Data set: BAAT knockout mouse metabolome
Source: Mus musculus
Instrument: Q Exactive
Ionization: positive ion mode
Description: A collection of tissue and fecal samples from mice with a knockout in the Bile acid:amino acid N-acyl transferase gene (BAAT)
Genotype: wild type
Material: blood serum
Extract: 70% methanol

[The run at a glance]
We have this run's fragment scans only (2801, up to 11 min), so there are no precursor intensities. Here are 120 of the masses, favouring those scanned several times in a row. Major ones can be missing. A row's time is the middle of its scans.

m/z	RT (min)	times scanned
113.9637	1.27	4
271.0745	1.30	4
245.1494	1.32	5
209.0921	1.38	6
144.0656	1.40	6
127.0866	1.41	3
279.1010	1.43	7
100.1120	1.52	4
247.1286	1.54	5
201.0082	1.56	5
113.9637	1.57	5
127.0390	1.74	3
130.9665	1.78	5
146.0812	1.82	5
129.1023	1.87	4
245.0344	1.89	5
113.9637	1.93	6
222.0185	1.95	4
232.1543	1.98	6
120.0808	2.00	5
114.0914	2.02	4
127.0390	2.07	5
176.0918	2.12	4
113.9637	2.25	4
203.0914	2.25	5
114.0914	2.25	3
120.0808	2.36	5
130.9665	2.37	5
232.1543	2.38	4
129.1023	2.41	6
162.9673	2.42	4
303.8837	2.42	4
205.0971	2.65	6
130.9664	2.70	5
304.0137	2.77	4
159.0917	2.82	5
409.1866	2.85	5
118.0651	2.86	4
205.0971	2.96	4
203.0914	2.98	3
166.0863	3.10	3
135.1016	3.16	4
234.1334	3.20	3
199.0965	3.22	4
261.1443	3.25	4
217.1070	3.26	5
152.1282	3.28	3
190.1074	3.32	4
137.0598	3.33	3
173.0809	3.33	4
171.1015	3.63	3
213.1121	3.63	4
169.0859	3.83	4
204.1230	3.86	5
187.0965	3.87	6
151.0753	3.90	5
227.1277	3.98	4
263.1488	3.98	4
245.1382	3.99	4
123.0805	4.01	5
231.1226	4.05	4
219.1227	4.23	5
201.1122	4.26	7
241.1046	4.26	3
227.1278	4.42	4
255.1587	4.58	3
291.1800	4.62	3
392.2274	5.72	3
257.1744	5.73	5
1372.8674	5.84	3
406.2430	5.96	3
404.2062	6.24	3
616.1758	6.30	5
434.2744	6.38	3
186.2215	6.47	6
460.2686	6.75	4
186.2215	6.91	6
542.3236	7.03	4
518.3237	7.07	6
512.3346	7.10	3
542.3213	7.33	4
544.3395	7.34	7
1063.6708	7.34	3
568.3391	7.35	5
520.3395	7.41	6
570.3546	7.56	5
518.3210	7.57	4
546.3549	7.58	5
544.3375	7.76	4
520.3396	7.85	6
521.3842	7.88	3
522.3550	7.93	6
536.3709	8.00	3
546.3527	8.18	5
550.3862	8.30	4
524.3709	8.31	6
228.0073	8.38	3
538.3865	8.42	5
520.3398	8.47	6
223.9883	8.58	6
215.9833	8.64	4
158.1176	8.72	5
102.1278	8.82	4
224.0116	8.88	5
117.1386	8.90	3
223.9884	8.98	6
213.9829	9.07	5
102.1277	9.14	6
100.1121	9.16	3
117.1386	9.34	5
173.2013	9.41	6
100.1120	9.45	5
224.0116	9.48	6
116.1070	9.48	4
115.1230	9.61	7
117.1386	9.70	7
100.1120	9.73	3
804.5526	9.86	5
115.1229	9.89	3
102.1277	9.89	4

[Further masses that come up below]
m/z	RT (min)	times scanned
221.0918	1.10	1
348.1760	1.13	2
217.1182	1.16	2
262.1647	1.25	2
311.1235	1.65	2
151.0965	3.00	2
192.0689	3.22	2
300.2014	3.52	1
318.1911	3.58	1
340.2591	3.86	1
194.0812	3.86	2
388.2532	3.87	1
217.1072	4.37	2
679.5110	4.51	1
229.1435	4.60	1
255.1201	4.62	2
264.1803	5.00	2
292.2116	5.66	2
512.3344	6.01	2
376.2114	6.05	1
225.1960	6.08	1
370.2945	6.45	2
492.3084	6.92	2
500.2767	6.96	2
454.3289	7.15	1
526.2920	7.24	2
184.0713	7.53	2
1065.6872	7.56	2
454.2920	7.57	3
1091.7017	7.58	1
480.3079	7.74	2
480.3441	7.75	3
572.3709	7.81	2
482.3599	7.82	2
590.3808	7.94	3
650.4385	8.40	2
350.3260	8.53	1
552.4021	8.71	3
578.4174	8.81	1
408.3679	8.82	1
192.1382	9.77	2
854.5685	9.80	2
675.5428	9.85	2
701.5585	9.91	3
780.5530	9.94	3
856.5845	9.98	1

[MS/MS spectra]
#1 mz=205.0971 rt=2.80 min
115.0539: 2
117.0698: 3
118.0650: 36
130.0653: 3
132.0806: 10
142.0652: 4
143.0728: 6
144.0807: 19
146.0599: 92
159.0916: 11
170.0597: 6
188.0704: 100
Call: Putatively Tryptophan (C11H12N2O2, [M+H]+): NC(Cc1c[nH]c2ccccc12)C(=O)O.
Annotated peaks: 188.0704 = C11H10NO2+ (loss of NH3); 170.0597 = C11H8NO+ (loss of H2O + NH3); 159.0916 = C10H11N2+ tryptophan immonium; 146.0599 = C9H8NO+ (loss of C2H5NO); 144.0807 = C10H10N+ (loss of CH3NO2); 142.0652 = C10H8N+ (loss of CH5NO2); 132.0806 = C9H10N+ (loss of C2H3NO2); 130.0653 = C9H8N+ indolylmethyl (quinolinium); 118.0650 = C8H8N+ (loss of C3H5NO2); 117.0698 = C9H9+ (loss of C2H4N2O2); 115.0539 = C9H7+ (loss of C2H6N2O2)

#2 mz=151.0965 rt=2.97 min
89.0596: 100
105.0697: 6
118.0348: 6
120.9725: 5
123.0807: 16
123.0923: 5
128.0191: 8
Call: Likely Triethylene glycol, OCCOCCOCCO (C6H14O4, [M+H]+).
Ranked candidates for C6H14O4 [M+H]+: Triethylene glycol, OCCOCCOCCO 0.80; not listed 0.20
Annotated peaks: 89.0596 = C4H9O2+ (loss of C2H6O2)

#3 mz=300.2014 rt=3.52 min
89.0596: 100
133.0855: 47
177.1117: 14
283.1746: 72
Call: Best structure, with high confidence: Hexaethylene glycol, OCCOCCOCCOCCOCCOCCO (C12H26O7, [M+NH4]+).
Ranked candidates for C12H26O7 [M+NH4]+: Hexaethylene glycol, OCCOCCOCCOCCOCCOCCO 0.94; not listed 0.06
Annotated peaks: 283.1746 = C12H27O7+ (loss of NH3); 133.0855 = C6H13O3+; 89.0596 = C4H9O2+

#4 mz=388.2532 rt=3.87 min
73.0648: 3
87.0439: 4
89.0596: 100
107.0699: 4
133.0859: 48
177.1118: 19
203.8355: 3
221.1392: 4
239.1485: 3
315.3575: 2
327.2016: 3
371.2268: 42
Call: Best structure, with high confidence: Octaethylene glycol, OCCOCCOCCOCCOCCOCCOCCOCCO (C16H34O9, [M+NH4]+).
Ranked candidates for C16H34O9 [M+NH4]+: Octaethylene glycol, OCCOCCOCCOCCOCCOCCOCCOCCO 0.91; not listed 0.09
Annotated peaks: 371.2268 = C16H35O9+ (loss of NH3); 177.1118 = C8H17O4+; 133.0859 = C6H13O3+; 107.0699 = C4H11O3+; 89.0596 = C4H9O2+

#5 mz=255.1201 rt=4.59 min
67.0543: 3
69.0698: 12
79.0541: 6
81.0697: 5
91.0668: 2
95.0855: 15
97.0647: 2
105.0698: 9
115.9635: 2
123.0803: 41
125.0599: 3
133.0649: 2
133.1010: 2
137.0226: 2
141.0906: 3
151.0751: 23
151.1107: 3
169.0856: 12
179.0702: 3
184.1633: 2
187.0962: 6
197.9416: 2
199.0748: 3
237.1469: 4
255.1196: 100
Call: [M+Na]+ of C11H20O5; a weak lead is 8-(3-hydroxypropoxy)-8-oxooctanoic acid, O=C(O)CCCCCCC(=O)OCCCO or something close to it. This ion alone may not settle the call.
Annotated peaks: 255.1196 = precursor; 187.0962 = C9H15O4+ (loss of C2H5NaO); 169.0856 = C9H13O3+; 151.1107 = C10H15O+; 151.0751 = C9H11O2+; 141.0906 = C8H13O2+; 133.1010 = C10H13+; 133.0649 = C9H9O+; 125.0599 = C7H9O2+; 123.0803 = C8H11O+; 105.0698 = C8H9+; 97.0647 = C6H9O+; 95.0855 = C7H11+; 81.0697 = C6H9+; 79.0541 = C6H7+; 69.0698 = C5H9+; 67.0543 = C5H7+

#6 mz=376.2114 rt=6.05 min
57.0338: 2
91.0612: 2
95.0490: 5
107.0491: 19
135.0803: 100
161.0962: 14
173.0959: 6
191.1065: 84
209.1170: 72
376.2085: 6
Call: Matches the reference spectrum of Bisphenol A (2,3-dihydroxypropyl) glycidyl ether. Formula C21H26O5, ion [M+NH4]+, structure CC(C)(c1ccc(OCC(O)CO)cc1)c1ccc(OCC2CO2)cc1.
Annotated peaks: 376.2085 = precursor; 209.1170 = C12H17O3+; 191.1065 = C12H15O2+; 173.0959 = C12H13O+; 161.0962 = C11H13O+; 135.0803 = C9H11O+

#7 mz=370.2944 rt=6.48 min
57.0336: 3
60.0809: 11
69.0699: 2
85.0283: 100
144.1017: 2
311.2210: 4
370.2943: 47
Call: CAR 14:1, C21H39NO4, [M+H]+; acylcarnitine by its class-specific fragments. Double-bond position and branching are not determined.
Annotated peaks: 370.2943 = precursor; 85.0283 = C4H5O2+; 60.0809 = C3H10N+

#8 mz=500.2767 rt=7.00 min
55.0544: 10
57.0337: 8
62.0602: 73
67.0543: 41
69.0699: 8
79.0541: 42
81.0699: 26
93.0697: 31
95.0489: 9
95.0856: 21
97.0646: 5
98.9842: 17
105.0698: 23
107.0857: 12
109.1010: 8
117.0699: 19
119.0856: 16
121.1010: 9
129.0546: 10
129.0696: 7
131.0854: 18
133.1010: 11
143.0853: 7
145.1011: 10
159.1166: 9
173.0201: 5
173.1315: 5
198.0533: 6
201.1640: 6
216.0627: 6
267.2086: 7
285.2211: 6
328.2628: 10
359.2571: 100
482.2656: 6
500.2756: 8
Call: Fragments are those of a lysophosphatidylethanolamine. Mass fits LPE 20:5, C25H42NO7P, as [M+H]+. Double-bond position and branching are not determined.
Annotated peaks: 500.2756 = precursor; 482.2656 = C25H41NO6P+ (loss of H2O); 359.2571 = C23H35O3+; 328.2628 = C22H34NO+; 285.2211 = C20H29O+; 267.2086 = C13H32O3P+; 216.0627 = C5H15NO6P+; 201.1640 = C15H21+; 198.0533 = C5H13NO5P+; 173.1315 = C13H17+; 173.0201 = C3H10O6P+; 159.1166 = C12H15+; 145.1011 = C11H13+; 143.0853 = C11H11+; 133.1010 = C10H13+; 131.0854 = C10H11+; 129.0696 = C10H9+; 129.0546 = C6H9O3+; 121.1010 = C9H13+; 119.0856 = C9H11+; 117.0699 = C9H9+; 109.1010 = C8H13+; 107.0857 = C8H11+; 105.0698 = C8H9+; 98.9842 = H4O4P+; 97.0646 = C6H9O+; 95.0856 = C7H11+; 95.0489 = C6H7O+; 93.0697 = C7H9+; 81.0699 = C6H9+; 79.0541 = C6H7+; 69.0699 = C5H9+; 67.0543 = C5H7+; 62.0602 = C2H8NO+; 57.0337 = C3H5O+; 55.0544 = C4H7+

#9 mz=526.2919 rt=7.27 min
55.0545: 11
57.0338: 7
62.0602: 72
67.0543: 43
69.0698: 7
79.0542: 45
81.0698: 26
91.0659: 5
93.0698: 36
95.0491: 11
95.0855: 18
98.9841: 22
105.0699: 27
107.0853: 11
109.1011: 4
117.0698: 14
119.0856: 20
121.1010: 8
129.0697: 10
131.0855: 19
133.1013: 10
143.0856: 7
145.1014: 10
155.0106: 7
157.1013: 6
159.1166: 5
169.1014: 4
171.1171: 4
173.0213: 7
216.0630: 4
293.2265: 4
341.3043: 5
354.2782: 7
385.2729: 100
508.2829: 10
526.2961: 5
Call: LPE 22:6, C27H44NO7P, [M+H]+; lysophosphatidylethanolamine by its class-specific fragments.
Annotated peaks: 526.2961 = precursor; 508.2829 = C27H43NO6P+ (loss of H2O); 385.2729 = C25H37O3+; 354.2782 = C24H36NO+; 341.3043 = C21H41O3+; 173.0213 = C3H10O6P+; 171.1171 = C13H15+; 169.1014 = C13H13+; 159.1166 = C12H15+; 157.1013 = C12H13+; 155.0106 = C3H8O5P+; 145.1014 = C11H13+; 143.0856 = C11H11+; 133.1013 = C10H13+; 131.0855 = C10H11+; 129.0697 = C10H9+; 121.1010 = C9H13+; 119.0856 = C9H11+; 117.0698 = C9H9+; 109.1011 = C8H13+; 107.0853 = C8H11+; 105.0699 = C8H9+; 98.9841 = H4O4P+; 95.0855 = C7H11+; 95.0491 = C6H7O+; 93.0698 = C7H9+; 81.0698 = C6H9+; 79.0542 = C6H7+; 69.0698 = C5H9+; 67.0543 = C5H7+; 62.0602 = C2H8NO+; 57.0338 = C3H5O+; 55.0545 = C4H7+

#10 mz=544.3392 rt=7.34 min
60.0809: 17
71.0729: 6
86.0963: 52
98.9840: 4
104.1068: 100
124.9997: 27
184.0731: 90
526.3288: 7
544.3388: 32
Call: [M+H]+ of LPC 20:4, C28H50NO7P (rule-based lipid annotation). Double-bond position and branching are not determined.
Annotated peaks: 544.3388 = precursor; 526.3288 = C28H49NO6P+ (loss of H2O); 184.0731 = C5H15NO4P+; 124.9997 = C2H6O4P+; 104.1068 = C5H14NO+; 86.0963 = C5H12N+; 60.0809 = C3H10N+

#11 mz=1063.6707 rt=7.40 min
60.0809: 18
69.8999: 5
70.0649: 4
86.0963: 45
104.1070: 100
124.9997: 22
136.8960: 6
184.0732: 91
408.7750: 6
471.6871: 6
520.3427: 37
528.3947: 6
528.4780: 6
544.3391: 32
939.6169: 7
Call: Tentatively the lipid LPC 19:3 (C27H50NO7P, [2M+H]+). This ion alone may not settle the call.
Annotated peaks: 184.0732 = C5H15NO4P+; 124.9997 = C2H6O4P+; 104.1070 = C5H14NO+; 86.0963 = C5H12N+; 70.0649 = C4H8N+; 60.0809 = C3H10N+

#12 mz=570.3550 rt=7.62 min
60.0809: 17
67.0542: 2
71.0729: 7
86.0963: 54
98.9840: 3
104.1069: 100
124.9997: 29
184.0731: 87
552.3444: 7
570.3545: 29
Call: Lipid: LPC 22:5 (C30H52NO7P, [M+H]+).
Annotated peaks: 570.3545 = precursor; 552.3444 = C30H51NO6P+ (loss of H2O); 184.0731 = C5H15NO4P+; 124.9997 = C2H6O4P+; 104.1069 = C5H14NO+; 86.0963 = C5H12N+; 60.0809 = C3H10N+

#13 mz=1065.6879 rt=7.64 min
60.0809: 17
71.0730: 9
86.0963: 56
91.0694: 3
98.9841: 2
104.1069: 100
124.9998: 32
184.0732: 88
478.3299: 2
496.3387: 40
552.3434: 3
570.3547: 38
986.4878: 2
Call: Probably LPC 18:1, C26H52NO7P, as [2M+Na]+. This ion alone may not settle the call.
Annotated peaks: 104.1069 = C5H14NO+; 86.0963 = C5H12N+; 60.0809 = C3H10N+

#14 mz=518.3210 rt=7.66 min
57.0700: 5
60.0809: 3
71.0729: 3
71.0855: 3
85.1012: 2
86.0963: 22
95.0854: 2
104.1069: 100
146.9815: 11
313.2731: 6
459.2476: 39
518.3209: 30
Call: LPC 16:0, C24H50NO7P, [M+Na]+ (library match). The spectrum gives chain length, not branching or attachment site.
Annotated peaks: 518.3209 = precursor; 459.2476 = C21H41NaO7P+ (loss of C3H9N); 313.2731 = C19H37O3+; 146.9815 = C2H5NaO4P+; 104.1069 = C5H14NO+; 95.0854 = C7H11+; 86.0963 = C5H12N+; 71.0855 = C5H11+; 60.0809 = C3H10N+; 57.0700 = C4H9+

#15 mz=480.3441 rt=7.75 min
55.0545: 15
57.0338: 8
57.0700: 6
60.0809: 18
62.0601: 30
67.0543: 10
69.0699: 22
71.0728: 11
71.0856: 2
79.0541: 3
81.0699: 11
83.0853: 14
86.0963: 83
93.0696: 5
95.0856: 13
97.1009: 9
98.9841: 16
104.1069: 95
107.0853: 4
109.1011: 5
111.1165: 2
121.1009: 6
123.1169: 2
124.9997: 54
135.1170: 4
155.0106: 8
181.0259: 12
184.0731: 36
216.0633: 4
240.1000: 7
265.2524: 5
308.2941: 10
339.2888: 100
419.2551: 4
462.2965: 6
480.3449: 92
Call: Tentative: LPC O-16:1 (C24H50NO6P, [M+H]+). Double-bond position and branching are not determined.
Annotated peaks: 480.3449 = precursor; 339.2888 = C21H39O3+; 308.2941 = C20H38NO+; 240.1000 = C8H19NO5P+; 184.0731 = C5H15NO4P+; 181.0259 = C5H10O5P+; 124.9997 = C2H6O4P+; 104.1069 = C5H14NO+; 98.9841 = H4O4P+; 95.0856 = C7H11+; 93.0696 = C7H9+; 86.0963 = C5H12N+; 83.0853 = C6H11+; 81.0699 = C6H9+; 79.0541 = C6H7+

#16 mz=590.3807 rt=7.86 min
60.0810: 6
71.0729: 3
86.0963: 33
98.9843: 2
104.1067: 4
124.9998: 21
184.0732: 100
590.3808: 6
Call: Lipid PC 22:2 (C30H56NO8P, [M+H]+); chains and positions are not fixed.
Annotated peaks: 590.3808 = precursor; 184.0732 = C5H15NO4P+; 124.9998 = C2H6O4P+; 104.1067 = C5H14NO+; 86.0963 = C5H12N+; 60.0810 = C3H10N+

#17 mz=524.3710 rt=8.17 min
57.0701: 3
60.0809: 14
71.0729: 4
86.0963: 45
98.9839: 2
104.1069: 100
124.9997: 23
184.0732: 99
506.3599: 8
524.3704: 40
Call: Lipid: LPC 18:0 (C26H54NO7P, [M+H]+).
Annotated peaks: 524.3704 = precursor; 506.3599 = C26H53NO6P+ (loss of H2O); 184.0732 = C5H15NO4P+; 124.9997 = C2H6O4P+; 104.1069 = C5H14NO+; 86.0963 = C5H12N+; 60.0809 = C3H10N+

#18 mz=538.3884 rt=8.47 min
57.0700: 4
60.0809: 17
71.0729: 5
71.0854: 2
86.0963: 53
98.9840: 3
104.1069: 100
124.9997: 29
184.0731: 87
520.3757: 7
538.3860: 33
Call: LPC 19:0, C27H56NO7P, [M+H]+; lysophosphatidylcholine by its class-specific fragments.
Annotated peaks: 538.3860 = precursor; 520.3757 = C27H55NO6P+ (loss of H2O); 184.0731 = C5H15NO4P+; 124.9997 = C2H6O4P+; 104.1069 = C5H14NO+; 86.0963 = C5H12N+; 60.0809 = C3H10N+

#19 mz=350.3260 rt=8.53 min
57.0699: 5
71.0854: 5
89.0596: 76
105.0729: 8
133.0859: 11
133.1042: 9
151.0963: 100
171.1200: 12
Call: [M+NH4]+ of C19H40O4; a weak lead is 2-[2-(2-tridecoxyethoxy)ethoxy]ethanol, CCCCCCCCCCCCCOCCOCCOCCO or something close to it.
Annotated peaks: 151.0963 = C6H15O4+; 71.0854 = C5H11+; 57.0699 = C4H9+

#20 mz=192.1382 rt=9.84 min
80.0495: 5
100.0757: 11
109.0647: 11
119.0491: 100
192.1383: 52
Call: Best structure, with high confidence: DEET, CCN(CC)C(=O)c1cccc(C)c1 (C12H17NO, [M+H]+).
Ranked candidates for C12H17NO [M+H]+: DEET, CCN(CC)C(=O)c1cccc(C)c1 0.94; not listed 0.06
Annotated peaks: 192.1383 = precursor; 119.0491 = C8H7O+ (loss of C4H11N); 109.0647 = C7H9O+ (loss of C5H9N); 100.0757 = C5H10NO+ (loss of C7H8); 80.0495 = C5H6N+

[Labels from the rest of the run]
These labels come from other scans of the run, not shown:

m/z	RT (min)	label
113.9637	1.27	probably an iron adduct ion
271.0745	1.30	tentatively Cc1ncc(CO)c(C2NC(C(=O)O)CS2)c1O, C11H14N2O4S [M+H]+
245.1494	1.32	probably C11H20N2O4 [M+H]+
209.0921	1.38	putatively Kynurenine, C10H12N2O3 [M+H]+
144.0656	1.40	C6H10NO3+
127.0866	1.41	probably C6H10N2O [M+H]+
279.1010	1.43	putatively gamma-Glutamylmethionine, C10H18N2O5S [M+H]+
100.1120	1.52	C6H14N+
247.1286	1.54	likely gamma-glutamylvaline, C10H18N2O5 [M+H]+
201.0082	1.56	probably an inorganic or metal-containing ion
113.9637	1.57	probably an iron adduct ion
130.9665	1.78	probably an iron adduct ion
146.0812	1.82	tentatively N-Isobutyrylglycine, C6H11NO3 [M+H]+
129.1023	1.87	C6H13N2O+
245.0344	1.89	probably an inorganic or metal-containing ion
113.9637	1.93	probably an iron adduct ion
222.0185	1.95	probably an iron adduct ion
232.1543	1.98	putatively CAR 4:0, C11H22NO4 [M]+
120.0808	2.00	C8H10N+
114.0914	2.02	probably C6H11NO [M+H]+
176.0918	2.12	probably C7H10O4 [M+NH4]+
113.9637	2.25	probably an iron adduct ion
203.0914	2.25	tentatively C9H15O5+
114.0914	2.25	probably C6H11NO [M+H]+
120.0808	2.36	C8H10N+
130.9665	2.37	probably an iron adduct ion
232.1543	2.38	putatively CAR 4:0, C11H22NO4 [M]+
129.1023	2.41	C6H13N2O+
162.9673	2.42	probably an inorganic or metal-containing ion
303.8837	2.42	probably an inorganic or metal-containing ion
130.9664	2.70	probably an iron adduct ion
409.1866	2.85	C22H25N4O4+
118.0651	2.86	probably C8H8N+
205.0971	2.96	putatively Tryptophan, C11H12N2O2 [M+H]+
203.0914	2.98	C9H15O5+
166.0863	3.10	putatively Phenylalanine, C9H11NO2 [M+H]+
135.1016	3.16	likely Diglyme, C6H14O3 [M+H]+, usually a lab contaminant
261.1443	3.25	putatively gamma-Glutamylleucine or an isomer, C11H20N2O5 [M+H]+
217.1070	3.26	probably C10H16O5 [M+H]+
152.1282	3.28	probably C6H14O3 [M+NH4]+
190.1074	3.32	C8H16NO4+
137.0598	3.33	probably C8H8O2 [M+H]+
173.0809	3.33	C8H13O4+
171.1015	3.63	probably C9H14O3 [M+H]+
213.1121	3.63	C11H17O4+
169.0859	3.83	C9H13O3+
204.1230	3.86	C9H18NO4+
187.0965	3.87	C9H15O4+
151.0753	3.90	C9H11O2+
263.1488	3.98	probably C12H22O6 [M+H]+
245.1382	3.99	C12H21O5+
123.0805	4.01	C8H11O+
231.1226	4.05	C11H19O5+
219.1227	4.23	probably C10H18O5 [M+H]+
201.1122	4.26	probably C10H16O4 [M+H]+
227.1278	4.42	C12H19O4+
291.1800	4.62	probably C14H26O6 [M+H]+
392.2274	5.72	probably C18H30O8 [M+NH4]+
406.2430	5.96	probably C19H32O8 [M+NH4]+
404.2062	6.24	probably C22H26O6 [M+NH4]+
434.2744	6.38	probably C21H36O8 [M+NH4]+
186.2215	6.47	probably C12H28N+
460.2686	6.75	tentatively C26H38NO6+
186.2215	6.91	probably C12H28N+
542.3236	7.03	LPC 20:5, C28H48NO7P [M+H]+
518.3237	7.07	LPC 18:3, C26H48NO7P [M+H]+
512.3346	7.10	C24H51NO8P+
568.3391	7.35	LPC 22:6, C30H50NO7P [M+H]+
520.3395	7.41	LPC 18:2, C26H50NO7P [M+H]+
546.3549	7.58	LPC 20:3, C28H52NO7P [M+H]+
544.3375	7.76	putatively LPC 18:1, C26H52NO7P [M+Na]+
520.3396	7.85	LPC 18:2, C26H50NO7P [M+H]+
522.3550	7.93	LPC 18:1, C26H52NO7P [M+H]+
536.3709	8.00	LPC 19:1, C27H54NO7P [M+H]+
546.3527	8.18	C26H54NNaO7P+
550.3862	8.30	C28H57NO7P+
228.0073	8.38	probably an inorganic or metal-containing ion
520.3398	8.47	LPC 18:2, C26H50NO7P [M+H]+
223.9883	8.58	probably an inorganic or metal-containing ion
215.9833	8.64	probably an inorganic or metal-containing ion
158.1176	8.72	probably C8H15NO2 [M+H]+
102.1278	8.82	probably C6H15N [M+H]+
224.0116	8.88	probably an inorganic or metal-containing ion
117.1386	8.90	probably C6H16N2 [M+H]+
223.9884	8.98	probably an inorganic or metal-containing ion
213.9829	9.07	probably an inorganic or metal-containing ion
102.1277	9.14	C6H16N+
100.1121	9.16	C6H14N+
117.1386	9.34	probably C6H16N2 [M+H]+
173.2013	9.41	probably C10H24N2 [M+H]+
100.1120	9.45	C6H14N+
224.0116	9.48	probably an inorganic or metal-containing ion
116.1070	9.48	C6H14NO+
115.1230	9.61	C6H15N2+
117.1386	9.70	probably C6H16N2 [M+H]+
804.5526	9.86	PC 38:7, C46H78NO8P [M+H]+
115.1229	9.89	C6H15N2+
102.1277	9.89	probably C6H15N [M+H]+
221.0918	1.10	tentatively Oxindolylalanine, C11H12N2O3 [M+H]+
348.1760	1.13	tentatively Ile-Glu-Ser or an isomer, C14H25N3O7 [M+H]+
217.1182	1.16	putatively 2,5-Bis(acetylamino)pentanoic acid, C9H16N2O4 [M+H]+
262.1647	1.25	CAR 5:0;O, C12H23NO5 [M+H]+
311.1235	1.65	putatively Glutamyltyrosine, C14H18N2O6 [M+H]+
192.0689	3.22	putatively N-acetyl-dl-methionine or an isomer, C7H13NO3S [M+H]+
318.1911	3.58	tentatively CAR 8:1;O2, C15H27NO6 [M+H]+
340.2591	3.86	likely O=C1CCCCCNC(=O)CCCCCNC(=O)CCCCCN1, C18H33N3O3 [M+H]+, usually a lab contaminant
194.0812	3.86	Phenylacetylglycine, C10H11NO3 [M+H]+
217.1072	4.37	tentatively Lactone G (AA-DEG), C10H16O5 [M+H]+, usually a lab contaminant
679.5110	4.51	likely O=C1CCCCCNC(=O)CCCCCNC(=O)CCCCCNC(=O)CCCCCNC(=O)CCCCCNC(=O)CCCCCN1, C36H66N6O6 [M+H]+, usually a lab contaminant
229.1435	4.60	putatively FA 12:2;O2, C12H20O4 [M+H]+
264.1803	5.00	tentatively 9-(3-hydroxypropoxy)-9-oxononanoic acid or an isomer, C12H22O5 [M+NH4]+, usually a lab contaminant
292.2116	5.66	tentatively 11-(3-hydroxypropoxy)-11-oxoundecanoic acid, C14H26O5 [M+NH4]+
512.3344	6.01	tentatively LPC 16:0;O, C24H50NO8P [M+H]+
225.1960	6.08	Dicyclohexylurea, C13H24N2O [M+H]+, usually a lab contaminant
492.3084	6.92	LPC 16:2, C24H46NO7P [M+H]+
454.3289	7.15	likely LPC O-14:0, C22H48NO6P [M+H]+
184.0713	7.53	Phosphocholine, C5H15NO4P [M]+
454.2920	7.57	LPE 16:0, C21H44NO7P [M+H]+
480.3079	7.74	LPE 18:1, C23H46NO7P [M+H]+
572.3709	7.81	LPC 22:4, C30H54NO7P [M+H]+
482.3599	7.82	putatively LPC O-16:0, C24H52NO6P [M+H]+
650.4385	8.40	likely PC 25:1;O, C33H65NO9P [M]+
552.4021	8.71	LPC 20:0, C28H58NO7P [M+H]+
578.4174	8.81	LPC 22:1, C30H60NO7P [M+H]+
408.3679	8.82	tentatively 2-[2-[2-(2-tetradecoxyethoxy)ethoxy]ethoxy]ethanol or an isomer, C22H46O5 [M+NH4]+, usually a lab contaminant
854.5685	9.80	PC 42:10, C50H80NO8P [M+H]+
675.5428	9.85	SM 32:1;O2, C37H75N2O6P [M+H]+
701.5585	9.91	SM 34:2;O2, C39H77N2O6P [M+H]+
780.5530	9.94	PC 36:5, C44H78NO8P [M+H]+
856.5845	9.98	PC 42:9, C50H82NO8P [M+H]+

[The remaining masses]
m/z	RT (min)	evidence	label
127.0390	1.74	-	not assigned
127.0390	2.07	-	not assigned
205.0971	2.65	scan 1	putatively Tryptophan, C11H12N2O2 [M+H]+
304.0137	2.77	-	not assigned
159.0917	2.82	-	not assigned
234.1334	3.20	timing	probably [M+NH4]+ of the molecule that gives 217.1070 (C10H16O5)
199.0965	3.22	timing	probably [M+H-H2O]+ of the molecule that gives 217.1070 (C10H16O5)
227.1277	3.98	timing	probably [M+H-2H2O]+ of the molecule that gives 263.1488 (C12H22O6)
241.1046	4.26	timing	probably [M+Na]+ of the molecule that gives 219.1227 (C10H18O5)
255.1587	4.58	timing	probably [M+H-2H2O]+ of the molecule that gives 291.1800 (C14H26O6)
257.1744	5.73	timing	probably [M+H-H2O]+ of the molecule that gives 292.2116 (tentatively 11-(3-hydroxypropoxy)-11-oxoundecanoic acid)
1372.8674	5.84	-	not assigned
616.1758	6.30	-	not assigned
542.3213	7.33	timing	probably [M+Na]+ of the molecule that gives 520.3395 (LPC 18:2)
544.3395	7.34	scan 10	LPC 20:4, C28H50NO7P [M+H]+
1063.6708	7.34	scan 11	tentatively LPC 19:3, C27H50NO7P [2M+H]+
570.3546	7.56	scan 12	LPC 22:5, C30H52NO7P [M+H]+
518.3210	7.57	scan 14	putatively LPC 16:0, C24H50NO7P [M+Na]+
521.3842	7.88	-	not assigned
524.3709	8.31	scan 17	LPC 18:0, C26H54NO7P [M+H]+
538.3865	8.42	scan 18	LPC 19:0, C27H56NO7P [M+H]+
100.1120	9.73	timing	probably [M+H-NH3]+ of the molecule that gives 117.1386 (C6H16N2)
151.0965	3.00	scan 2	likely Triethylene glycol, C6H14O4 [M+H]+, usually a lab contaminant
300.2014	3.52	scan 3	Hexaethylene glycol, C12H26O7 [M+NH4]+, usually a lab contaminant
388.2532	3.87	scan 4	Octaethylene glycol, C16H34O9 [M+NH4]+, usually a lab contaminant
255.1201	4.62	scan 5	tentatively 8-(3-hydroxypropoxy)-8-oxooctanoic acid or an isomer, C11H20O5 [M+Na]+
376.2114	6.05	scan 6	putatively Bisphenol A (2,3-dihydroxypropyl) glycidyl ether, C21H26O5 [M+NH4]+, usually a lab contaminant
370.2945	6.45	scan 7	CAR 14:1, C21H39NO4 [M+H]+
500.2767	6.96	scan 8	LPE 20:5, C25H42NO7P [M+H]+
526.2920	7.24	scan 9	LPE 22:6, C27H44NO7P [M+H]+
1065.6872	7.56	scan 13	likely LPC 18:1, C26H52NO7P [2M+Na]+
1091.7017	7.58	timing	probably [2M+H]+ of the molecule that gives 546.3549 (LPC 20:3)
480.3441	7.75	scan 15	tentatively LPC O-16:1 or an isomer, C24H50NO6P [M+H]+
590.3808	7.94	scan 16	PC 22:2, C30H56NO8P [M+H]+
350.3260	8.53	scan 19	tentatively 2-[2-(2-tridecoxyethoxy)ethoxy]ethanol or an isomer, C19H40O4 [M+NH4]+, usually a lab contaminant
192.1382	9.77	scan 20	DEET, C12H17NO [M+H]+

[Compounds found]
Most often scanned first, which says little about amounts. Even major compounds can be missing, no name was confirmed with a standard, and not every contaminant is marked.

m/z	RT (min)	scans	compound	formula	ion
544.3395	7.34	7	LPC 20:4	C28H50NO7P	[M+H]+
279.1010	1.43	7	putatively gamma-Glutamylmethionine	C10H18N2O5S	[M+H]+
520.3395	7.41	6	LPC 18:2	C26H50NO7P	[M+H]+
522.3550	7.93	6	LPC 18:1	C26H52NO7P	[M+H]+
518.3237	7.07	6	LPC 18:3	C26H48NO7P	[M+H]+
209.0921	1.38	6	putatively Kynurenine	C10H12N2O3	[M+H]+
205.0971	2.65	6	putatively Tryptophan	C11H12N2O2	[M+H]+
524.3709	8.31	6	LPC 18:0	C26H54NO7P	[M+H]+
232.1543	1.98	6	putatively CAR 4:0	C11H22NO4	[M]+
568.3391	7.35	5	LPC 22:6	C30H50NO7P	[M+H]+
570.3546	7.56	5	LPC 22:5	C30H52NO7P	[M+H]+
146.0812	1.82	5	tentatively N-Isobutyrylglycine	C6H11NO3	[M+H]+
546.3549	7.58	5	LPC 20:3	C28H52NO7P	[M+H]+
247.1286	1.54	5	likely gamma-glutamylvaline	C10H18N2O5	[M+H]+
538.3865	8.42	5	LPC 19:0	C27H56NO7P	[M+H]+
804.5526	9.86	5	PC 38:7	C46H78NO8P	[M+H]+
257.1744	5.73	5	tentatively 11-(3-hydroxypropoxy)-11-oxoundecanoic acid	C14H26O5	probably [M+H-H2O]+
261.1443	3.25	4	putatively gamma-Glutamylleucine or an isomer	C11H20N2O5	[M+H]+
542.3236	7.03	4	LPC 20:5	C28H48NO7P	[M+H]+
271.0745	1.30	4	tentatively Cc1ncc(CO)c(C2NC(C(=O)O)CS2)c1O	C11H14N2O4S	[M+H]+
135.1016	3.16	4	likely Diglyme, usually a lab contaminant	C6H14O3	[M+H]+
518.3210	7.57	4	putatively LPC 16:0	C24H50NO7P	[M+Na]+
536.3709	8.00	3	LPC 19:1	C27H54NO7P	[M+H]+
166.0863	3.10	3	putatively Phenylalanine	C9H11NO2	[M+H]+
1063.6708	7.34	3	tentatively LPC 19:3	C27H50NO7P	[2M+H]+
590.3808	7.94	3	PC 22:2	C30H56NO8P	[M+H]+
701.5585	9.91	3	SM 34:2;O2	C39H77N2O6P	[M+H]+
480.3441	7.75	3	tentatively LPC O-16:1 or an isomer	C24H50NO6P	[M+H]+
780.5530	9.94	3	PC 36:5	C44H78NO8P	[M+H]+
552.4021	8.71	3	LPC 20:0	C28H58NO7P	[M+H]+
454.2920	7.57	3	LPE 16:0	C21H44NO7P	[M+H]+
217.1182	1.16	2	putatively 2,5-Bis(acetylamino)pentanoic acid	C9H16N2O4	[M+H]+
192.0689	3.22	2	putatively N-acetyl-dl-methionine or an isomer	C7H13NO3S	[M+H]+
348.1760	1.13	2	tentatively Ile-Glu-Ser or an isomer	C14H25N3O7	[M+H]+
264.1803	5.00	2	tentatively 9-(3-hydroxypropoxy)-9-oxononanoic acid or an isomer, usually a lab contaminant	C12H22O5	[M+NH4]+
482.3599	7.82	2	putatively LPC O-16:0	C24H52NO6P	[M+H]+
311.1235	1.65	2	putatively Glutamyltyrosine	C14H18N2O6	[M+H]+
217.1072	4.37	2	tentatively Lactone G (AA-DEG), usually a lab contaminant	C10H16O5	[M+H]+
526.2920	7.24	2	LPE 22:6	C27H44NO7P	[M+H]+
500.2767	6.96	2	LPE 20:5	C25H42NO7P	[M+H]+
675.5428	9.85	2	SM 32:1;O2	C37H75N2O6P	[M+H]+
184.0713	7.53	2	Phosphocholine	C5H15NO4P	[M]+
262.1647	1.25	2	CAR 5:0;O	C12H23NO5	[M+H]+
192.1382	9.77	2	DEET	C12H17NO	[M+H]+
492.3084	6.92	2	LPC 16:2	C24H46NO7P	[M+H]+
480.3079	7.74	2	LPE 18:1	C23H46NO7P	[M+H]+
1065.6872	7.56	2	likely LPC 18:1	C26H52NO7P	[2M+Na]+
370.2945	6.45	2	CAR 14:1	C21H39NO4	[M+H]+
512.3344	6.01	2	tentatively LPC 16:0;O	C24H50NO8P	[M+H]+
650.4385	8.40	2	likely PC 25:1;O	C33H65NO9P	[M]+
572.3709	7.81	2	LPC 22:4	C30H54NO7P	[M+H]+
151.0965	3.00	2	likely Triethylene glycol, usually a lab contaminant	C6H14O4	[M+H]+
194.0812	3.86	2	Phenylacetylglycine	C10H11NO3	[M+H]+
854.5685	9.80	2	PC 42:10	C50H80NO8P	[M+H]+
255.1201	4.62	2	tentatively 8-(3-hydroxypropoxy)-8-oxooctanoic acid or an isomer	C11H20O5	[M+Na]+
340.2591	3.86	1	likely O=C1CCCCCNC(=O)CCCCCNC(=O)CCCCCN1, usually a lab contaminant	C18H33N3O3	[M+H]+
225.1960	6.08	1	Dicyclohexylurea, usually a lab contaminant	C13H24N2O	[M+H]+
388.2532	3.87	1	Octaethylene glycol, usually a lab contaminant	C16H34O9	[M+NH4]+
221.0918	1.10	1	tentatively Oxindolylalanine	C11H12N2O3	[M+H]+
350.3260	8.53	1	tentatively 2-[2-(2-tridecoxyethoxy)ethoxy]ethanol or an isomer, usually a lab contaminant	C19H40O4	[M+NH4]+
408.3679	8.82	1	tentatively 2-[2-[2-(2-tetradecoxyethoxy)ethoxy]ethoxy]ethanol or an isomer, usually a lab contaminant	C22H46O5	[M+NH4]+
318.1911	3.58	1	tentatively CAR 8:1;O2	C15H27NO6	[M+H]+
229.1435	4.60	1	putatively FA 12:2;O2	C12H20O4	[M+H]+
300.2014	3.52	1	Hexaethylene glycol, usually a lab contaminant	C12H26O7	[M+NH4]+
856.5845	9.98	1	PC 42:9	C50H82NO8P	[M+H]+
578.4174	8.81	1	LPC 22:1	C30H60NO7P	[M+H]+
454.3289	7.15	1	likely LPC O-14:0	C22H48NO6P	[M+H]+
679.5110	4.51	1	likely O=C1CCCCCNC(=O)CCCCCNC(=O)CCCCCNC(=O)CCCCCNC(=O)CCCCCNC(=O)CCCCCN1, usually a lab contaminant	C36H66N6O6	[M+H]+
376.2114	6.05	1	putatively Bisphenol A (2,3-dihydroxypropyl) glycidyl ether, usually a lab contaminant	C21H26O5	[M+NH4]+